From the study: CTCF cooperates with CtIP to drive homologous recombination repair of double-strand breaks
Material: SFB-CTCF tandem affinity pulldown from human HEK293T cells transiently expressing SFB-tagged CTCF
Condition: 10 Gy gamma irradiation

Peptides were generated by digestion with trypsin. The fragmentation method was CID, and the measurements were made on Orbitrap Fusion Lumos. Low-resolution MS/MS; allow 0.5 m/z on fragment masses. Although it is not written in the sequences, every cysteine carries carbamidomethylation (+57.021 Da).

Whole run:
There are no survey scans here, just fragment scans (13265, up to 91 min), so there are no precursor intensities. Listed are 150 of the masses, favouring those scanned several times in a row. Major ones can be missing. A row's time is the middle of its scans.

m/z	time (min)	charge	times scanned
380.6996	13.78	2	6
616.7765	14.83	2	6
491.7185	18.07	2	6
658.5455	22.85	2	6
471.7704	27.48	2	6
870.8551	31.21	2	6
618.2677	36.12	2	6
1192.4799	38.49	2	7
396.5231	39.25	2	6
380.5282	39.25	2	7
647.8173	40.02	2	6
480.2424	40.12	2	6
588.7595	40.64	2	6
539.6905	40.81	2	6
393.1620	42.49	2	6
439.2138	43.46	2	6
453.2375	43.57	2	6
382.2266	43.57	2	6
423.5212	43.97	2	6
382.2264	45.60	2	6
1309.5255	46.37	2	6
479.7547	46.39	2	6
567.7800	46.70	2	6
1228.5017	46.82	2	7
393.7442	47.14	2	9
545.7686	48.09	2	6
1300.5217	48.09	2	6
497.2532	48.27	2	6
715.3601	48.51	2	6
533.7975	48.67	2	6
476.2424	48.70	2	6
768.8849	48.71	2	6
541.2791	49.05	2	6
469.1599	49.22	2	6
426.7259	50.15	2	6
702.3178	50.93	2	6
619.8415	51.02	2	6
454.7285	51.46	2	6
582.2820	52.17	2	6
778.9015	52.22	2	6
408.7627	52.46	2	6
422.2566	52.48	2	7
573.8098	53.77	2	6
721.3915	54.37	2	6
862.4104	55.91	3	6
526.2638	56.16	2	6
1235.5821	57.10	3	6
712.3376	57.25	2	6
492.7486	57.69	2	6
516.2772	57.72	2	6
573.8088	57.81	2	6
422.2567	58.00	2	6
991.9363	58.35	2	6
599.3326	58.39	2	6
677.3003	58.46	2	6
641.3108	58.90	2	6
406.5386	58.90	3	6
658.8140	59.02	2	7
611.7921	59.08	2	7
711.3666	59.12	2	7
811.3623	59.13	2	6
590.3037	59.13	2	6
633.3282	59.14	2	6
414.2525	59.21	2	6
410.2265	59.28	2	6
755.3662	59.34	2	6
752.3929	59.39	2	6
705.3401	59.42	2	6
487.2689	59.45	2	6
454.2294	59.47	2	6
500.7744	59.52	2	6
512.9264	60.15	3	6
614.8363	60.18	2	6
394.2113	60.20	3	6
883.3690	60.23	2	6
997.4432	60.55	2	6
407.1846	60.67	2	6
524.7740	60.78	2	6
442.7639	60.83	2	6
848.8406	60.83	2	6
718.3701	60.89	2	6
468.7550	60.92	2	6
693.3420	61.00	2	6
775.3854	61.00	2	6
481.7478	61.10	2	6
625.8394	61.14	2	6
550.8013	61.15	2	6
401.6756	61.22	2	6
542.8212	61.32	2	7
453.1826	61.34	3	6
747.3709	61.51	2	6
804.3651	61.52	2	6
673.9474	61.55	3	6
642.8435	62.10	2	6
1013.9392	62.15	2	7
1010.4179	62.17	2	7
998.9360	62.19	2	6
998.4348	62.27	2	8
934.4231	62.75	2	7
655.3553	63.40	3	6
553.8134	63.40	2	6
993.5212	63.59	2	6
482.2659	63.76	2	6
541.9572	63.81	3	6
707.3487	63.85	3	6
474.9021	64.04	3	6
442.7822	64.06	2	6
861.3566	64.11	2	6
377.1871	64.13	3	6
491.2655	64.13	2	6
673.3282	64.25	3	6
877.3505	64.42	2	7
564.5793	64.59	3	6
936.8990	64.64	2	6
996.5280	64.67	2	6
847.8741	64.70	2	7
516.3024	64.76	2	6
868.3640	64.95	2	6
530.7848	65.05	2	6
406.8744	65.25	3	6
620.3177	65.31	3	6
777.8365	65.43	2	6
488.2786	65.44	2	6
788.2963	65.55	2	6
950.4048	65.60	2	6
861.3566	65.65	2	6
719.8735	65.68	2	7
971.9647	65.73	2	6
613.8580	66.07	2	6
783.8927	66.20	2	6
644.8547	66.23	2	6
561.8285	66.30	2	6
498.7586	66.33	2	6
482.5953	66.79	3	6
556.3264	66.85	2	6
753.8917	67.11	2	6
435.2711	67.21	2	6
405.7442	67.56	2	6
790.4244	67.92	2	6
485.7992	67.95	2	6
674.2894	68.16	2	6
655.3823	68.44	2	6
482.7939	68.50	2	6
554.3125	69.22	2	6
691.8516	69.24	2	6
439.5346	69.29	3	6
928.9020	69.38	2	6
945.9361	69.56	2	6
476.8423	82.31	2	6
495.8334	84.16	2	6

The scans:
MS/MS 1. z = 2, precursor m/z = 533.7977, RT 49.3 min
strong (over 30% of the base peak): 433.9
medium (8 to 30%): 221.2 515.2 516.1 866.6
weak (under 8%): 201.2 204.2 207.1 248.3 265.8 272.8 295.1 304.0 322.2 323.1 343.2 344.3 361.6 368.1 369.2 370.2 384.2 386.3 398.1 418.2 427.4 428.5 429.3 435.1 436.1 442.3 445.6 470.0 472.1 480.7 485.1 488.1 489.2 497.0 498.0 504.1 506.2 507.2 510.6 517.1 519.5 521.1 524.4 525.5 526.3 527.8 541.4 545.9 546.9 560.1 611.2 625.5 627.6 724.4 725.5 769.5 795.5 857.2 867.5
First choice: AEPVEVVAPR
Conf.: 99%
Peak identities: 343.2: y3, 442.3: y4, 541.4: y5, 866.6: y8, 433.9: y8(2+), 201.2: b2, 526.3: b5, 724.4: b7, 524.4: y5-NH3, 369.2: a4, 725.5: b7 M+1, 867.5: y8 M+1

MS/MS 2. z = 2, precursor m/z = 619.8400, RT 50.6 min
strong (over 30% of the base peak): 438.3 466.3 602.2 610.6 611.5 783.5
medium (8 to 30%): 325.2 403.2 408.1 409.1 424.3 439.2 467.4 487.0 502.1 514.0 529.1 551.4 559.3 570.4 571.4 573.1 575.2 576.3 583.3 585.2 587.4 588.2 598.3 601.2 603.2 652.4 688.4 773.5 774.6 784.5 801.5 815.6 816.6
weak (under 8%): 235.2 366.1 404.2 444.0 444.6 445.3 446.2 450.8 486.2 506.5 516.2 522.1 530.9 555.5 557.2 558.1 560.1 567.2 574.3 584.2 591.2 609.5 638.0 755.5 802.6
First choice: (+27.99)-APQVYTIPPPK
Conf.: 85%
Peak identities: 438.3: y4, 551.4: y5, 652.4: y6, 815.6: y7, 325.2: b3, 424.3: b4, 587.4: b5, 688.4: b6, 801.5: b7, 783.5: b7-H2O, 773.5: a7, 610.6: precursor-H2O(2+), 439.2: y4 M+1, 784.5: b7-H2O M+1, 802.6: b7 M+1, 816.6: y7 M+1

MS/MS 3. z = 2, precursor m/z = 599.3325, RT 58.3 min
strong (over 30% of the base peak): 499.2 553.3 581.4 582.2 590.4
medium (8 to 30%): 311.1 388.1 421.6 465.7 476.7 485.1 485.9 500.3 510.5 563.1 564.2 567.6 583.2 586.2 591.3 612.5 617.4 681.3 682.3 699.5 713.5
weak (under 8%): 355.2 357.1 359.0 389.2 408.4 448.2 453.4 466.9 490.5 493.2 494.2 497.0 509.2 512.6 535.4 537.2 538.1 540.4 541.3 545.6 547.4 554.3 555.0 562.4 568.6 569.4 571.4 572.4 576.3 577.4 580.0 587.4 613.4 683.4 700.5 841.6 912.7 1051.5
First choice: LDQQTLPLGGR
Conf.: 90%
Peak identities: 499.2: y5, 612.5: y6, 713.5: y7, 841.6: y8, 421.6: y8(2+), 357.1: b3, 485.1: b4, 586.2: b5, 699.5: b6, 681.3: b6-H2O, 682.3: b6-NH3, 590.4: precursor-H2O(2+), 500.3: y5 M+1, 683.4: b6-NH3 M+1, 700.5: b6 M+1

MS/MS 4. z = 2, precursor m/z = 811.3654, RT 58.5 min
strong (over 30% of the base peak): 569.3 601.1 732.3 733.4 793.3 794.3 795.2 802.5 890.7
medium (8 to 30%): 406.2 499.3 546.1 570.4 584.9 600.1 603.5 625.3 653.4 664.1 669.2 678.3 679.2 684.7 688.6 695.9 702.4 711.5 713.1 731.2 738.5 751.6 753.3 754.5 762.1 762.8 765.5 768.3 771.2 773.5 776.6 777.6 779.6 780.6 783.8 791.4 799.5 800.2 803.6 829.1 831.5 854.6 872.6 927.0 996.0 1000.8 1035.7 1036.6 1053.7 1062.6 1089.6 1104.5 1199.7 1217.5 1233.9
First choice: SLTSEDSAVYYCAR
Conf.: 90%
Peak identities: 406.2: y3, 569.3: y4, 732.3: y5, 831.5: y6, 1104.5: y9, 711.5: y12(2+), 791.4: b8, 890.7: b9, 773.5: b8-H2O, 702.4: b7-H2O or y12-H2O(2+), 802.5: precursor-H2O(2+), 570.4: y4 M+1, 733.4: y5 M+1

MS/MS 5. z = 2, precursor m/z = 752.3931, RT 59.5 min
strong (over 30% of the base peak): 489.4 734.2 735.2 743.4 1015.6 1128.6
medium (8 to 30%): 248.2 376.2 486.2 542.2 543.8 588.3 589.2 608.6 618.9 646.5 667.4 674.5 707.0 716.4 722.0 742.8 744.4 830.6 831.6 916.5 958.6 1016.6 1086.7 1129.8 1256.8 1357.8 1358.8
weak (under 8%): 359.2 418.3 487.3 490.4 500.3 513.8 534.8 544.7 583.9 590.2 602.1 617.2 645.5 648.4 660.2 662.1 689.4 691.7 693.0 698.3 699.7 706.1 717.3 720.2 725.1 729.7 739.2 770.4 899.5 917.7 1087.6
First choice: (+27.99)-FLEQQNQVLQTK
Conf.: 90%
Peak identities: 248.2: y2, 376.2: y3, 489.4: y4, 588.3: y5, 716.4: y6, 830.6: y7, 958.6: y8, 1086.7: y9, 543.8: y9(2+), 608.6: y10(2+), 418.3: b3, 674.5: b5, 916.5: b7, 1015.6: b8, 1128.6: b9, 1256.8: b10, 1357.8: b11, 359.2: y3-NH3, 770.4: b6-H2O, 899.5: b7-NH3, 743.4: precursor-H2O(2+), 490.4: y4 M+1, 589.2: y5 M+1, 717.3: y6 M+1, 831.6: y7 M+1, 917.7: b7 M+1, 1016.6: b8 M+1, 1087.6: y9 M+1, 1129.8: b9 M+1, 1358.8: b11 M+1

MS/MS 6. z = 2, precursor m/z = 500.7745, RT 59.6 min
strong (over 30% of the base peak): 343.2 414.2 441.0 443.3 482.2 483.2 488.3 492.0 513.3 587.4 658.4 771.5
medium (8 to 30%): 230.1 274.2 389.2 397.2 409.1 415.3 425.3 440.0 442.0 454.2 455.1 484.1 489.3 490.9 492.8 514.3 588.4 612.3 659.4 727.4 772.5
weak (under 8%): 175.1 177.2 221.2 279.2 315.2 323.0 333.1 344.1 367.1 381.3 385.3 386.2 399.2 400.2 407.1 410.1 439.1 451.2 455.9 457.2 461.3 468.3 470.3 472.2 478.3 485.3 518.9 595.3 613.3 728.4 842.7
First choice: NDLAVVDVR
Conf.: 99%
Peak identities: 175.1: y1, 274.2: y2, 389.2: y3, 488.3: y4, 587.4: y5, 658.4: y6, 771.5: y7, 230.1: b2, 343.2: b3, 414.2: b4, 513.3: b5, 612.3: b6, 727.4: b7, 470.3: y4-H2O, 397.2: b4-NH3, 595.3: b6-NH3, 315.2: a3, 492.0: precursor-H2O(2+), 415.3: b4 M+1, 489.3: y4 M+1, 514.3: b5 M+1, 588.4: y5 M+1, 613.3: b6 M+1, 659.4: y6 M+1, 728.4: b7 M+1, 772.5: y7 M+1

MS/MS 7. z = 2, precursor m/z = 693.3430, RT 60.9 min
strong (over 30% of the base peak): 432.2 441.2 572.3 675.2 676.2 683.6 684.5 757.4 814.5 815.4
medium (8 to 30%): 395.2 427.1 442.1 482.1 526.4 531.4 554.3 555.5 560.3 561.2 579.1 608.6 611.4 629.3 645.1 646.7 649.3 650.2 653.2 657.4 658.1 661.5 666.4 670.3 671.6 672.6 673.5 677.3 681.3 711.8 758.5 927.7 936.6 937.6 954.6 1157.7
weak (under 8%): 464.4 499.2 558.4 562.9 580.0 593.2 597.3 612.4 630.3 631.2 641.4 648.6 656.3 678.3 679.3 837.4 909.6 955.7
First choice: EVDDLGPEVGDIK
Conf.: 99%
Peak identities: 432.2: y4, 531.4: y5, 757.4: y7, 814.5: y8, 927.7: y9, 464.4: y9(2+), 1157.7: y11, 572.3: b5, 629.3: b6, 954.6: b9, 909.6: y9-H2O, 441.2: b4-H2O, 554.3: b5-H2O, 611.4: b6-H2O, 837.4: b8-H2O, 936.6: b9-H2O, 684.5: precursor-H2O(2+), 442.1: b4-H2O M+1, 555.5: b5-H2O M+1, 612.4: b6-H2O M+1, 630.3: b6 M+1, 758.5: y7 M+1, 815.4: y8 M+1

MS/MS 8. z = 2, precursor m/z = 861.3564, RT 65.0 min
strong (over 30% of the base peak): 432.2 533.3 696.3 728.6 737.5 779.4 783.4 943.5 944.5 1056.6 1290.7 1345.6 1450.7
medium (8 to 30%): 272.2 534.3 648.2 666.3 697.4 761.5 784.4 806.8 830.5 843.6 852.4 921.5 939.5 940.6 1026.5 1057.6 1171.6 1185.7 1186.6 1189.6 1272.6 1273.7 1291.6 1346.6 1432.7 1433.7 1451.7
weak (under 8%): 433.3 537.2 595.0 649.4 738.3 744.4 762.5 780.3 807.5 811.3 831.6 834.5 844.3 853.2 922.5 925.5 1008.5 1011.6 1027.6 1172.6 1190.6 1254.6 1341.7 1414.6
First choice: TFQCELCSYTCPR
Conf.: 99%
Peak identities: 272.2: y2, 432.2: y3, 533.3: y4, 696.3: y5, 783.4: y6, 943.5: y7, 1056.6: y8, 1185.7: y9, 1345.6: y10, 737.5: y11(2+), 537.2: b4, 666.3: b5, 779.4: b6, 939.5: b7, 1026.5: b8, 1189.6: b9, 1290.7: b10, 1450.7: b11, 925.5: y7-H2O, 728.6: y11-H2O(2+), 648.2: b5-H2O, 761.5: b6-H2O, 921.5: b7-H2O, 1008.5: b8-H2O, 1171.6: b9-H2O, 1272.6: b10-H2O, 1432.7: b11-H2O, 852.4: precursor-H2O(2+), 433.3: y3 M+1, 534.3: y4 M+1, 697.4: y5 M+1, 780.3: b6 M+1, 784.4: y6 M+1, 940.6: b7 M+1, 944.5: y7 M+1, 1027.6: b8 M+1, 1057.6: y8 M+1, 1186.6: y9 M+1, 1190.6: b9 M+1, 1273.7: b10-H2O M+1, 1291.6: b10 M+1, 1346.6: y10 M+1, 1433.7: b11-H2O M+1, 1451.7: b11 M+1

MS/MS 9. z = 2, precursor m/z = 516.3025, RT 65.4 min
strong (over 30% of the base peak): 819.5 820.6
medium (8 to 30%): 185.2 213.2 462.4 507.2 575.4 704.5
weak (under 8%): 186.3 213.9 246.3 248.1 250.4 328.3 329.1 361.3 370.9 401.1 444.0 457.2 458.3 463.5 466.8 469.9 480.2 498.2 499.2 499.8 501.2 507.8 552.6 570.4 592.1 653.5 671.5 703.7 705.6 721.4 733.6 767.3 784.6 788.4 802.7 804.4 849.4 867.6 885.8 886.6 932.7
First choice: VLDELTLTK
Conf.: 99%
Peak identities: 361.3: y3, 462.4: y4, 575.4: y5, 704.5: y6, 819.5: y7, 932.7: y8, 466.8: y8(2+), 213.2: b2, 457.2: b4, 570.4: b5, 671.5: b6, 784.6: b7, 653.5: b6-H2O, 867.6: b8-H2O, 185.2: a2, 507.2: precursor-H2O(2+), 463.5: y4 M+1, 705.6: y6 M+1, 820.6: y7 M+1

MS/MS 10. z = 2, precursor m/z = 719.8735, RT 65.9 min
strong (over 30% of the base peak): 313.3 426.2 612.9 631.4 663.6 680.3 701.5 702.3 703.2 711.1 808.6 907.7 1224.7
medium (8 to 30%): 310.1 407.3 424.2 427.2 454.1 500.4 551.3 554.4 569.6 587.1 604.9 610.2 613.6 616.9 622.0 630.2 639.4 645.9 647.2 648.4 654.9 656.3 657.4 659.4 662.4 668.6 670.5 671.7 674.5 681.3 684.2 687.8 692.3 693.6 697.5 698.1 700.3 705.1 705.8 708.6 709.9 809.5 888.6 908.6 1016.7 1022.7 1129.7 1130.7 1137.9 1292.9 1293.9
First choice: LTSDDVKEQIYK
Conf.: 99%
Peak identities: 551.3: y4, 680.3: y5, 808.6: y6, 907.7: y7, 1022.7: y8, 1137.9: y9, 569.6: y9(2+), 1224.7: y10, 612.9: y10(2+), 663.6: y11(2+), 631.4: b6, 888.6: b8, 1016.7: b9, 1129.7: b10, 1292.9: b11, 711.1: precursor-H2O(2+), 681.3: y5 M+1, 809.5: y6 M+1, 908.6: y7 M+1, 1130.7: b10 M+1, 1293.9: b11 M+1

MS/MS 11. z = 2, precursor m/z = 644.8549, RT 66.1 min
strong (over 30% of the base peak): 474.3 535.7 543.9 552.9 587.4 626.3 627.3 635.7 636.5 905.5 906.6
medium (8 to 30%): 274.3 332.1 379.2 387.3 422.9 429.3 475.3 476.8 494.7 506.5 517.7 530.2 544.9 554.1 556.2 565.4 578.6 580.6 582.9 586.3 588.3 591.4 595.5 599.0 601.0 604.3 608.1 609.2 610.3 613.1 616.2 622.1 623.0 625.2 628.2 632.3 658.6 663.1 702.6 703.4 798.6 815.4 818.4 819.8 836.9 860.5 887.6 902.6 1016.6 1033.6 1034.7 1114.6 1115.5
First choice: LAAQSCALSLVR
Conf.: 99%
Peak identities: 274.3: y2, 387.3: y3, 474.3: y4, 587.4: y5, 658.6: y6, 818.4: y7, 905.5: y8, 1033.6: y9, 552.9: y10(2+), 815.4: b8, 902.6: b9, 1114.6: b11, 635.7: precursor-H2O(2+), 475.3: y4 M+1, 906.6: y8 M+1, 1115.5: b11 M+1

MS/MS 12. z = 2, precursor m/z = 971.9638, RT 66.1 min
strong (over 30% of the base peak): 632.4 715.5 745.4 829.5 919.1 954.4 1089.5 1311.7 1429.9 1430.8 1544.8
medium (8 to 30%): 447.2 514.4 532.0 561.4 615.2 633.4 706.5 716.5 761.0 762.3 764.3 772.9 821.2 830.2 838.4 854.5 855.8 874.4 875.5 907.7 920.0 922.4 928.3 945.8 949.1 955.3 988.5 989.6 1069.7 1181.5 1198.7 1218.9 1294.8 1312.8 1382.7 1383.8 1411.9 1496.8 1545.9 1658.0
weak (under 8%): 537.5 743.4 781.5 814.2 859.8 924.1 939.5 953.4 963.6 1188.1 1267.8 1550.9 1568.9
First choice: VWLDPNETNEIANANSR
Conf.: 99%
Peak identities: 447.2: y4, 561.4: y5, 632.4: y6, 745.4: y7, 874.4: y8, 988.5: y9, 1089.5: y10, 1429.9: y13, 715.5: y13(2+), 1544.8: y14, 772.9: y14(2+), 1658.0: y15, 829.5: y15(2+), 922.4: y16(2+), 514.4: b4, 854.5: b7, 1069.7: b9, 1198.7: b10, 1311.7: b11, 1382.7: b12, 1496.8: b13, 1181.5: b10-NH3, 1550.9: b14-NH3, 633.4: y6 M+1, 875.5: y8 M+1, 989.6: y9 M+1, 1312.8: b11 M+1, 1430.8: y13 M+1, 1545.9: y14 M+1

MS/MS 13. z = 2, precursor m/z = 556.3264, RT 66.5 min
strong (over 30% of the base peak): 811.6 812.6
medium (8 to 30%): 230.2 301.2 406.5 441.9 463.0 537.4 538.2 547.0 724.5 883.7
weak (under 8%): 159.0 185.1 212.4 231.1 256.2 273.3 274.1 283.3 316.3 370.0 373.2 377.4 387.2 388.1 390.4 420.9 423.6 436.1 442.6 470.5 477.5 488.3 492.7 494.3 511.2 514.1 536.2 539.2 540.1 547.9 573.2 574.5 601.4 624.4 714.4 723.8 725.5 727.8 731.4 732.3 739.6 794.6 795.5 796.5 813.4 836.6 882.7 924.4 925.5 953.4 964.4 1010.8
First choice: TGAAPIIDVVR
Conf.: 99%
Peak identities: 373.2: y3, 488.3: y4, 601.4: y5, 714.4: y6, 811.6: y7, 406.5: y7(2+), 882.7: y8, 441.9: y8(2+), 477.5: y9(2+), 1010.8: y10, 230.2: b3, 301.2: b4, 511.2: b6, 624.4: b7, 739.6: b8, 794.6: y7-NH3, 283.3: b4-H2O, 273.3: a4, 547.0: precursor-H2O(2+), 812.6: y7 M+1

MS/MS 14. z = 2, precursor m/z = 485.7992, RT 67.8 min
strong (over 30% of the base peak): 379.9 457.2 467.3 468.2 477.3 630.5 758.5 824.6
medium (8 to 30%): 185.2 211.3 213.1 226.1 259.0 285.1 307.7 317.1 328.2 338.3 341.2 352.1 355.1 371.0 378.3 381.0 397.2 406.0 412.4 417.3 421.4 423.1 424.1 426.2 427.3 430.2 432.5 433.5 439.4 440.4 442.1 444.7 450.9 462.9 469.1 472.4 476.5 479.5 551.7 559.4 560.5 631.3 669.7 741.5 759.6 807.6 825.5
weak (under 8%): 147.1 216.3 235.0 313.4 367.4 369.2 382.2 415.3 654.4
First choice: VLQALEGLK
Conf.: 98%
Peak identities: 147.1: y1, 559.4: y5, 630.5: y6, 758.5: y7, 379.9: y7(2+), 213.1: b2, 341.2: b3, 412.4: b4, 654.4: b6, 824.6: b8, 741.5: y7-NH3, 185.2: a2, 313.4: a3, 759.6: y7 M+1, 825.5: b8 M+1

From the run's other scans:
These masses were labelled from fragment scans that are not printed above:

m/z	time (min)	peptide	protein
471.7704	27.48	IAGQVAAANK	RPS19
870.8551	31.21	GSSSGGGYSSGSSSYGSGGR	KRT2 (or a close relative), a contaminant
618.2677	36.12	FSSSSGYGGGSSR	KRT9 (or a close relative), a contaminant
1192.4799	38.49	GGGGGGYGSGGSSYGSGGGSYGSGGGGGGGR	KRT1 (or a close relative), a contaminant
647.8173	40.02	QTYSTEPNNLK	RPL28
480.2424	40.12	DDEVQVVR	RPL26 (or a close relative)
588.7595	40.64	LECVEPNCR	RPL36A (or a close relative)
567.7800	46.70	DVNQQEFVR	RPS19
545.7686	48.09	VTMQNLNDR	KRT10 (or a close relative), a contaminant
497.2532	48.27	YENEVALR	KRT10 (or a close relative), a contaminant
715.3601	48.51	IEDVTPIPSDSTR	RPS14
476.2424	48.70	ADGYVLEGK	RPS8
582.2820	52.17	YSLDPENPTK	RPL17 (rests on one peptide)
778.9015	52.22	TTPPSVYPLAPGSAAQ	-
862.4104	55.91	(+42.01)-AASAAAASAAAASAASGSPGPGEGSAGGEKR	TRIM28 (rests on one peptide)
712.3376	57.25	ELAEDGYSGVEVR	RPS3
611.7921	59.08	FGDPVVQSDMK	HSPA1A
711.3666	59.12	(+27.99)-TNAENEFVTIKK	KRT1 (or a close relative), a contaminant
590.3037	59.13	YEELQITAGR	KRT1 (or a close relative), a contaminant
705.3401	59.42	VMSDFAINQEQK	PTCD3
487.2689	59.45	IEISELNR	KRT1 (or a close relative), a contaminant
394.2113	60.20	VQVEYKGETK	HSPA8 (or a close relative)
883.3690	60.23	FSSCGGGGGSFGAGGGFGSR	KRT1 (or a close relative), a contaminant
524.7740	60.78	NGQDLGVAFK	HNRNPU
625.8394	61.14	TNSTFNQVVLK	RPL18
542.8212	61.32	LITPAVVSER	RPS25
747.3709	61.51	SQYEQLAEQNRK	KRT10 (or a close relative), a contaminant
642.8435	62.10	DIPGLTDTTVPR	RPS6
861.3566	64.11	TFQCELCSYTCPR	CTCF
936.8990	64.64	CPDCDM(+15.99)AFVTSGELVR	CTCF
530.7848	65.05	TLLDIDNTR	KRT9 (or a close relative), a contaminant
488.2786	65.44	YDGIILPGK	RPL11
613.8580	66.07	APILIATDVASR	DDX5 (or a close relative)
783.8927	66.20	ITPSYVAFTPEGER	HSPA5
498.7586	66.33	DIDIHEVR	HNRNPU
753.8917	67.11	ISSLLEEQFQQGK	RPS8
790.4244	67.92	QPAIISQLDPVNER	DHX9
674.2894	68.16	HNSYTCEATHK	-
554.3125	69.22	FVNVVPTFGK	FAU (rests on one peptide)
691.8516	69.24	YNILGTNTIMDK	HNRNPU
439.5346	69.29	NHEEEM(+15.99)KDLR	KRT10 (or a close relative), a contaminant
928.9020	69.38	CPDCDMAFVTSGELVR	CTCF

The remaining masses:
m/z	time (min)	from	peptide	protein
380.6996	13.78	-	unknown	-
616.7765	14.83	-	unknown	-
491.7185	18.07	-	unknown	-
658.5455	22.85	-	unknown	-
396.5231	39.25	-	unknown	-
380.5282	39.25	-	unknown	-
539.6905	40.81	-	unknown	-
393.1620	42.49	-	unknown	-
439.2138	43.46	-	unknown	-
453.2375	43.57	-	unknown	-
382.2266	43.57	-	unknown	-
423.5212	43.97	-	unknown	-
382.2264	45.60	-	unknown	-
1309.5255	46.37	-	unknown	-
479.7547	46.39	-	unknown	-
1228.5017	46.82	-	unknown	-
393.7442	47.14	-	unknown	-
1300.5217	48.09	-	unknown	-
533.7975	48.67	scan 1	AEPVEVVAPR	PARP1
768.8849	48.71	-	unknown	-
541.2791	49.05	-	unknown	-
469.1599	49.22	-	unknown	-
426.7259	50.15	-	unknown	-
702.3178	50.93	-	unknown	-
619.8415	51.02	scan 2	(+27.99)-APQVYTIPPPK	-
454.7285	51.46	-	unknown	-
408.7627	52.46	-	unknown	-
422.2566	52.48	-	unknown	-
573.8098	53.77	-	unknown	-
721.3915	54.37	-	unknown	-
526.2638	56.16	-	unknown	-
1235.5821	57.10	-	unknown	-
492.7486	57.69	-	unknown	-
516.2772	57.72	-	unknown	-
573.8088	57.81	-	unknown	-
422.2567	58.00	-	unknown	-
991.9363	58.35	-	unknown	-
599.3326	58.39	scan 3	LDQQTLPLGGR	RBM10
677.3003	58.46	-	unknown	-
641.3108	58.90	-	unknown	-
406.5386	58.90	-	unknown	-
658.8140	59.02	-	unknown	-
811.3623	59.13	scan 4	SLTSEDSAVYYCAR	-
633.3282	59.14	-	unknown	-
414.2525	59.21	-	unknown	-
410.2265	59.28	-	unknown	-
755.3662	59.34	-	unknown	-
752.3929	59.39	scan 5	(+27.99)-FLEQQNQVLQTK	KRT1 (or a close relative), a contaminant
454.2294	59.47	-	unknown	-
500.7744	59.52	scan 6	NDLAVVDVR	NCL
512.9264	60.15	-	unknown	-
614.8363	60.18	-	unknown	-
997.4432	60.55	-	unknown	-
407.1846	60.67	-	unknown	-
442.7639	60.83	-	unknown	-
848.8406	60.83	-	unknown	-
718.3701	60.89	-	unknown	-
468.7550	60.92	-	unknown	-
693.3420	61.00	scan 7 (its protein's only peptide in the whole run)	EVDDLGPEVGDIK	DHX15 (rests on one peptide)
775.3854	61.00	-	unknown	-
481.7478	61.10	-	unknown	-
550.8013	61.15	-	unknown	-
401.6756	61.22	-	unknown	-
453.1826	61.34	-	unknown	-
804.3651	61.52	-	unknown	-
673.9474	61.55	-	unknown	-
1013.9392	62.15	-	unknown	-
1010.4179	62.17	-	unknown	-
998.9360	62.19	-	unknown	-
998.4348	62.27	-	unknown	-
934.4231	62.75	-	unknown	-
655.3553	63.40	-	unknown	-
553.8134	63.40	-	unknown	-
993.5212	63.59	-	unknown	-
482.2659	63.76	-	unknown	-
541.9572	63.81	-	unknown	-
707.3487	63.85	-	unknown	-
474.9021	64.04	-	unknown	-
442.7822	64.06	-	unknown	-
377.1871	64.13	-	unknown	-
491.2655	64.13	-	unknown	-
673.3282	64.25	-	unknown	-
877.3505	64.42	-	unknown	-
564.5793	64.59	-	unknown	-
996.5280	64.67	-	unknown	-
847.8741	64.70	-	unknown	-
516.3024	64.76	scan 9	VLDELTLTK	KRT10 (or a close relative), a contaminant
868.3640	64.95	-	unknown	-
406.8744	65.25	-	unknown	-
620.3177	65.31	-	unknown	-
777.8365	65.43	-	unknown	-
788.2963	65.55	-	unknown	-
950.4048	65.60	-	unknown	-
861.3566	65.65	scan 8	TFQCELCSYTCPR	CTCF
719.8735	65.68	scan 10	LTSDDVKEQIYK	RPS13
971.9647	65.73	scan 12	VWLDPNETNEIANANSR	RPL19
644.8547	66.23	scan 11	LAAQSCALSLVR	DHX9
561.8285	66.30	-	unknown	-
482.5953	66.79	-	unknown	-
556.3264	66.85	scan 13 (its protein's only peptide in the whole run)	TGAAPIIDVVR	RPL27A (rests on one peptide)
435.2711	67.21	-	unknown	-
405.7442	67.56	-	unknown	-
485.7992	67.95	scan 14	VLQALEGLK	RPS19
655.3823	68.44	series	likely a PEG-type polymer or detergent, one of a series 44.026 Da apart in neutral mass	-
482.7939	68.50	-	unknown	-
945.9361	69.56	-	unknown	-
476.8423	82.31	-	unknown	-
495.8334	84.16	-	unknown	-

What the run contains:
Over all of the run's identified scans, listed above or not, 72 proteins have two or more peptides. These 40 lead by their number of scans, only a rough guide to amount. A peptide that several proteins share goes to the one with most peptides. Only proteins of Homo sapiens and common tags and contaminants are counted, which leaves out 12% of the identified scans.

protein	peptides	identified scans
Keratin, type I cytoskeletal 10 (KRT10, P13645), a common contaminant	19	173
Trypsin (P00761, Sus scrofa), a common contaminant	3	169
Keratin, type II cytoskeletal 1 (KRT1, P04264), a common contaminant	19	151
Transcriptional repressor CTCF (CTCF, P49711)	8	83
Keratin, type II cytoskeletal 2 epidermal (KRT2, P35908), a common contaminant	10	80
ATP-dependent RNA helicase A (DHX9, Q08211)	13	73
Heterogeneous nuclear ribonucleoprotein U (HNRNPU, Q00839)	14	64
Heat shock 70 kDa protein 1A (HSPA1A, P0DMV8)	14	61
Nucleolin (NCL, P19338)	9	38
Caprin-1 (CAPRIN1, Q14444)	7	35
Keratin, type I cytoskeletal 9 (KRT9, P35527), a common contaminant	6	33
Heat shock cognate 71 kDa protein (HSPA8, P11142)	8	28
Small ribosomal subunit protein uS11 (RPS14, P62263)	4	22
Small ribosomal subunit protein uS13 (RPS18, P62269)	2	22
Keratin, type II cytoskeletal 5 (KRT5, P13647), a common contaminant	6	21
Endoplasmic reticulum chaperone BiP (HSPA5, P11021)	5	21
Small ribosomal subunit protein eS19 (RPS19, P39019)	3	20
Small ribosomal subunit protein eS8 (RPS8, P62241)	5	19
Immunoglobulin kappa variable 2D-26 (IGKV2D-26, A0A0A0MRZ7) (or a close relative)	2	19
Large ribosomal subunit protein uL5 (RPL11, P62913)	3	18
Poly [ADP-ribose] polymerase 1 (PARP1, P09874)	6	17
Small ribosomal subunit protein uS15 (RPS13, P62277)	3	17
Large ribosomal subunit protein eL19 (RPL19, P84098)	2	17
Probable ATP-dependent RNA helicase DDX5 (DDX5, P17844)	7	15
Small ribosomal subunit protein uS3 (RPS3, P23396)	4	15
Small ribosomal subunit protein eS25 (RPS25, P62851)	4	13
Interleukin enhancer-binding factor 3 (ILF3, Q12906)	4	13
Small ribosomal subunit protein eS6 (RPS6, P62753)	3	10
Small ribosomal subunit protein uS5 (RPS2, P15880)	3	10
Large ribosomal subunit protein uL14 (RPL23, P62829)	5	9
Nucleolar RNA helicase 2 (DDX21, Q9NR30)	3	9
Histone H2A type 1-B/E (H2AC4, P04908) (or a close relative)	2	9
Small ribosomal subunit protein eS26 (RPS26, P62854)	2	9
Ras GTPase-activating protein-binding protein 1 (G3BP1, Q13283)	3	8
Small ribosomal subunit protein mS39 (PTCD3, Q96EY7)	3	8
Zinc finger CCCH-type antiviral protein 1 (ZC3HAV1, Q7Z2W4)	2	8
Histone H1.4 (H1-4, P10412)	4	7
Small ribosomal subunit protein uS9 (RPS16, P62249)	4	7
Small ribosomal subunit protein eS1 (RPS3A, P61247)	3	7
Large ribosomal subunit protein eL24 (RPL24, P83731)	2	7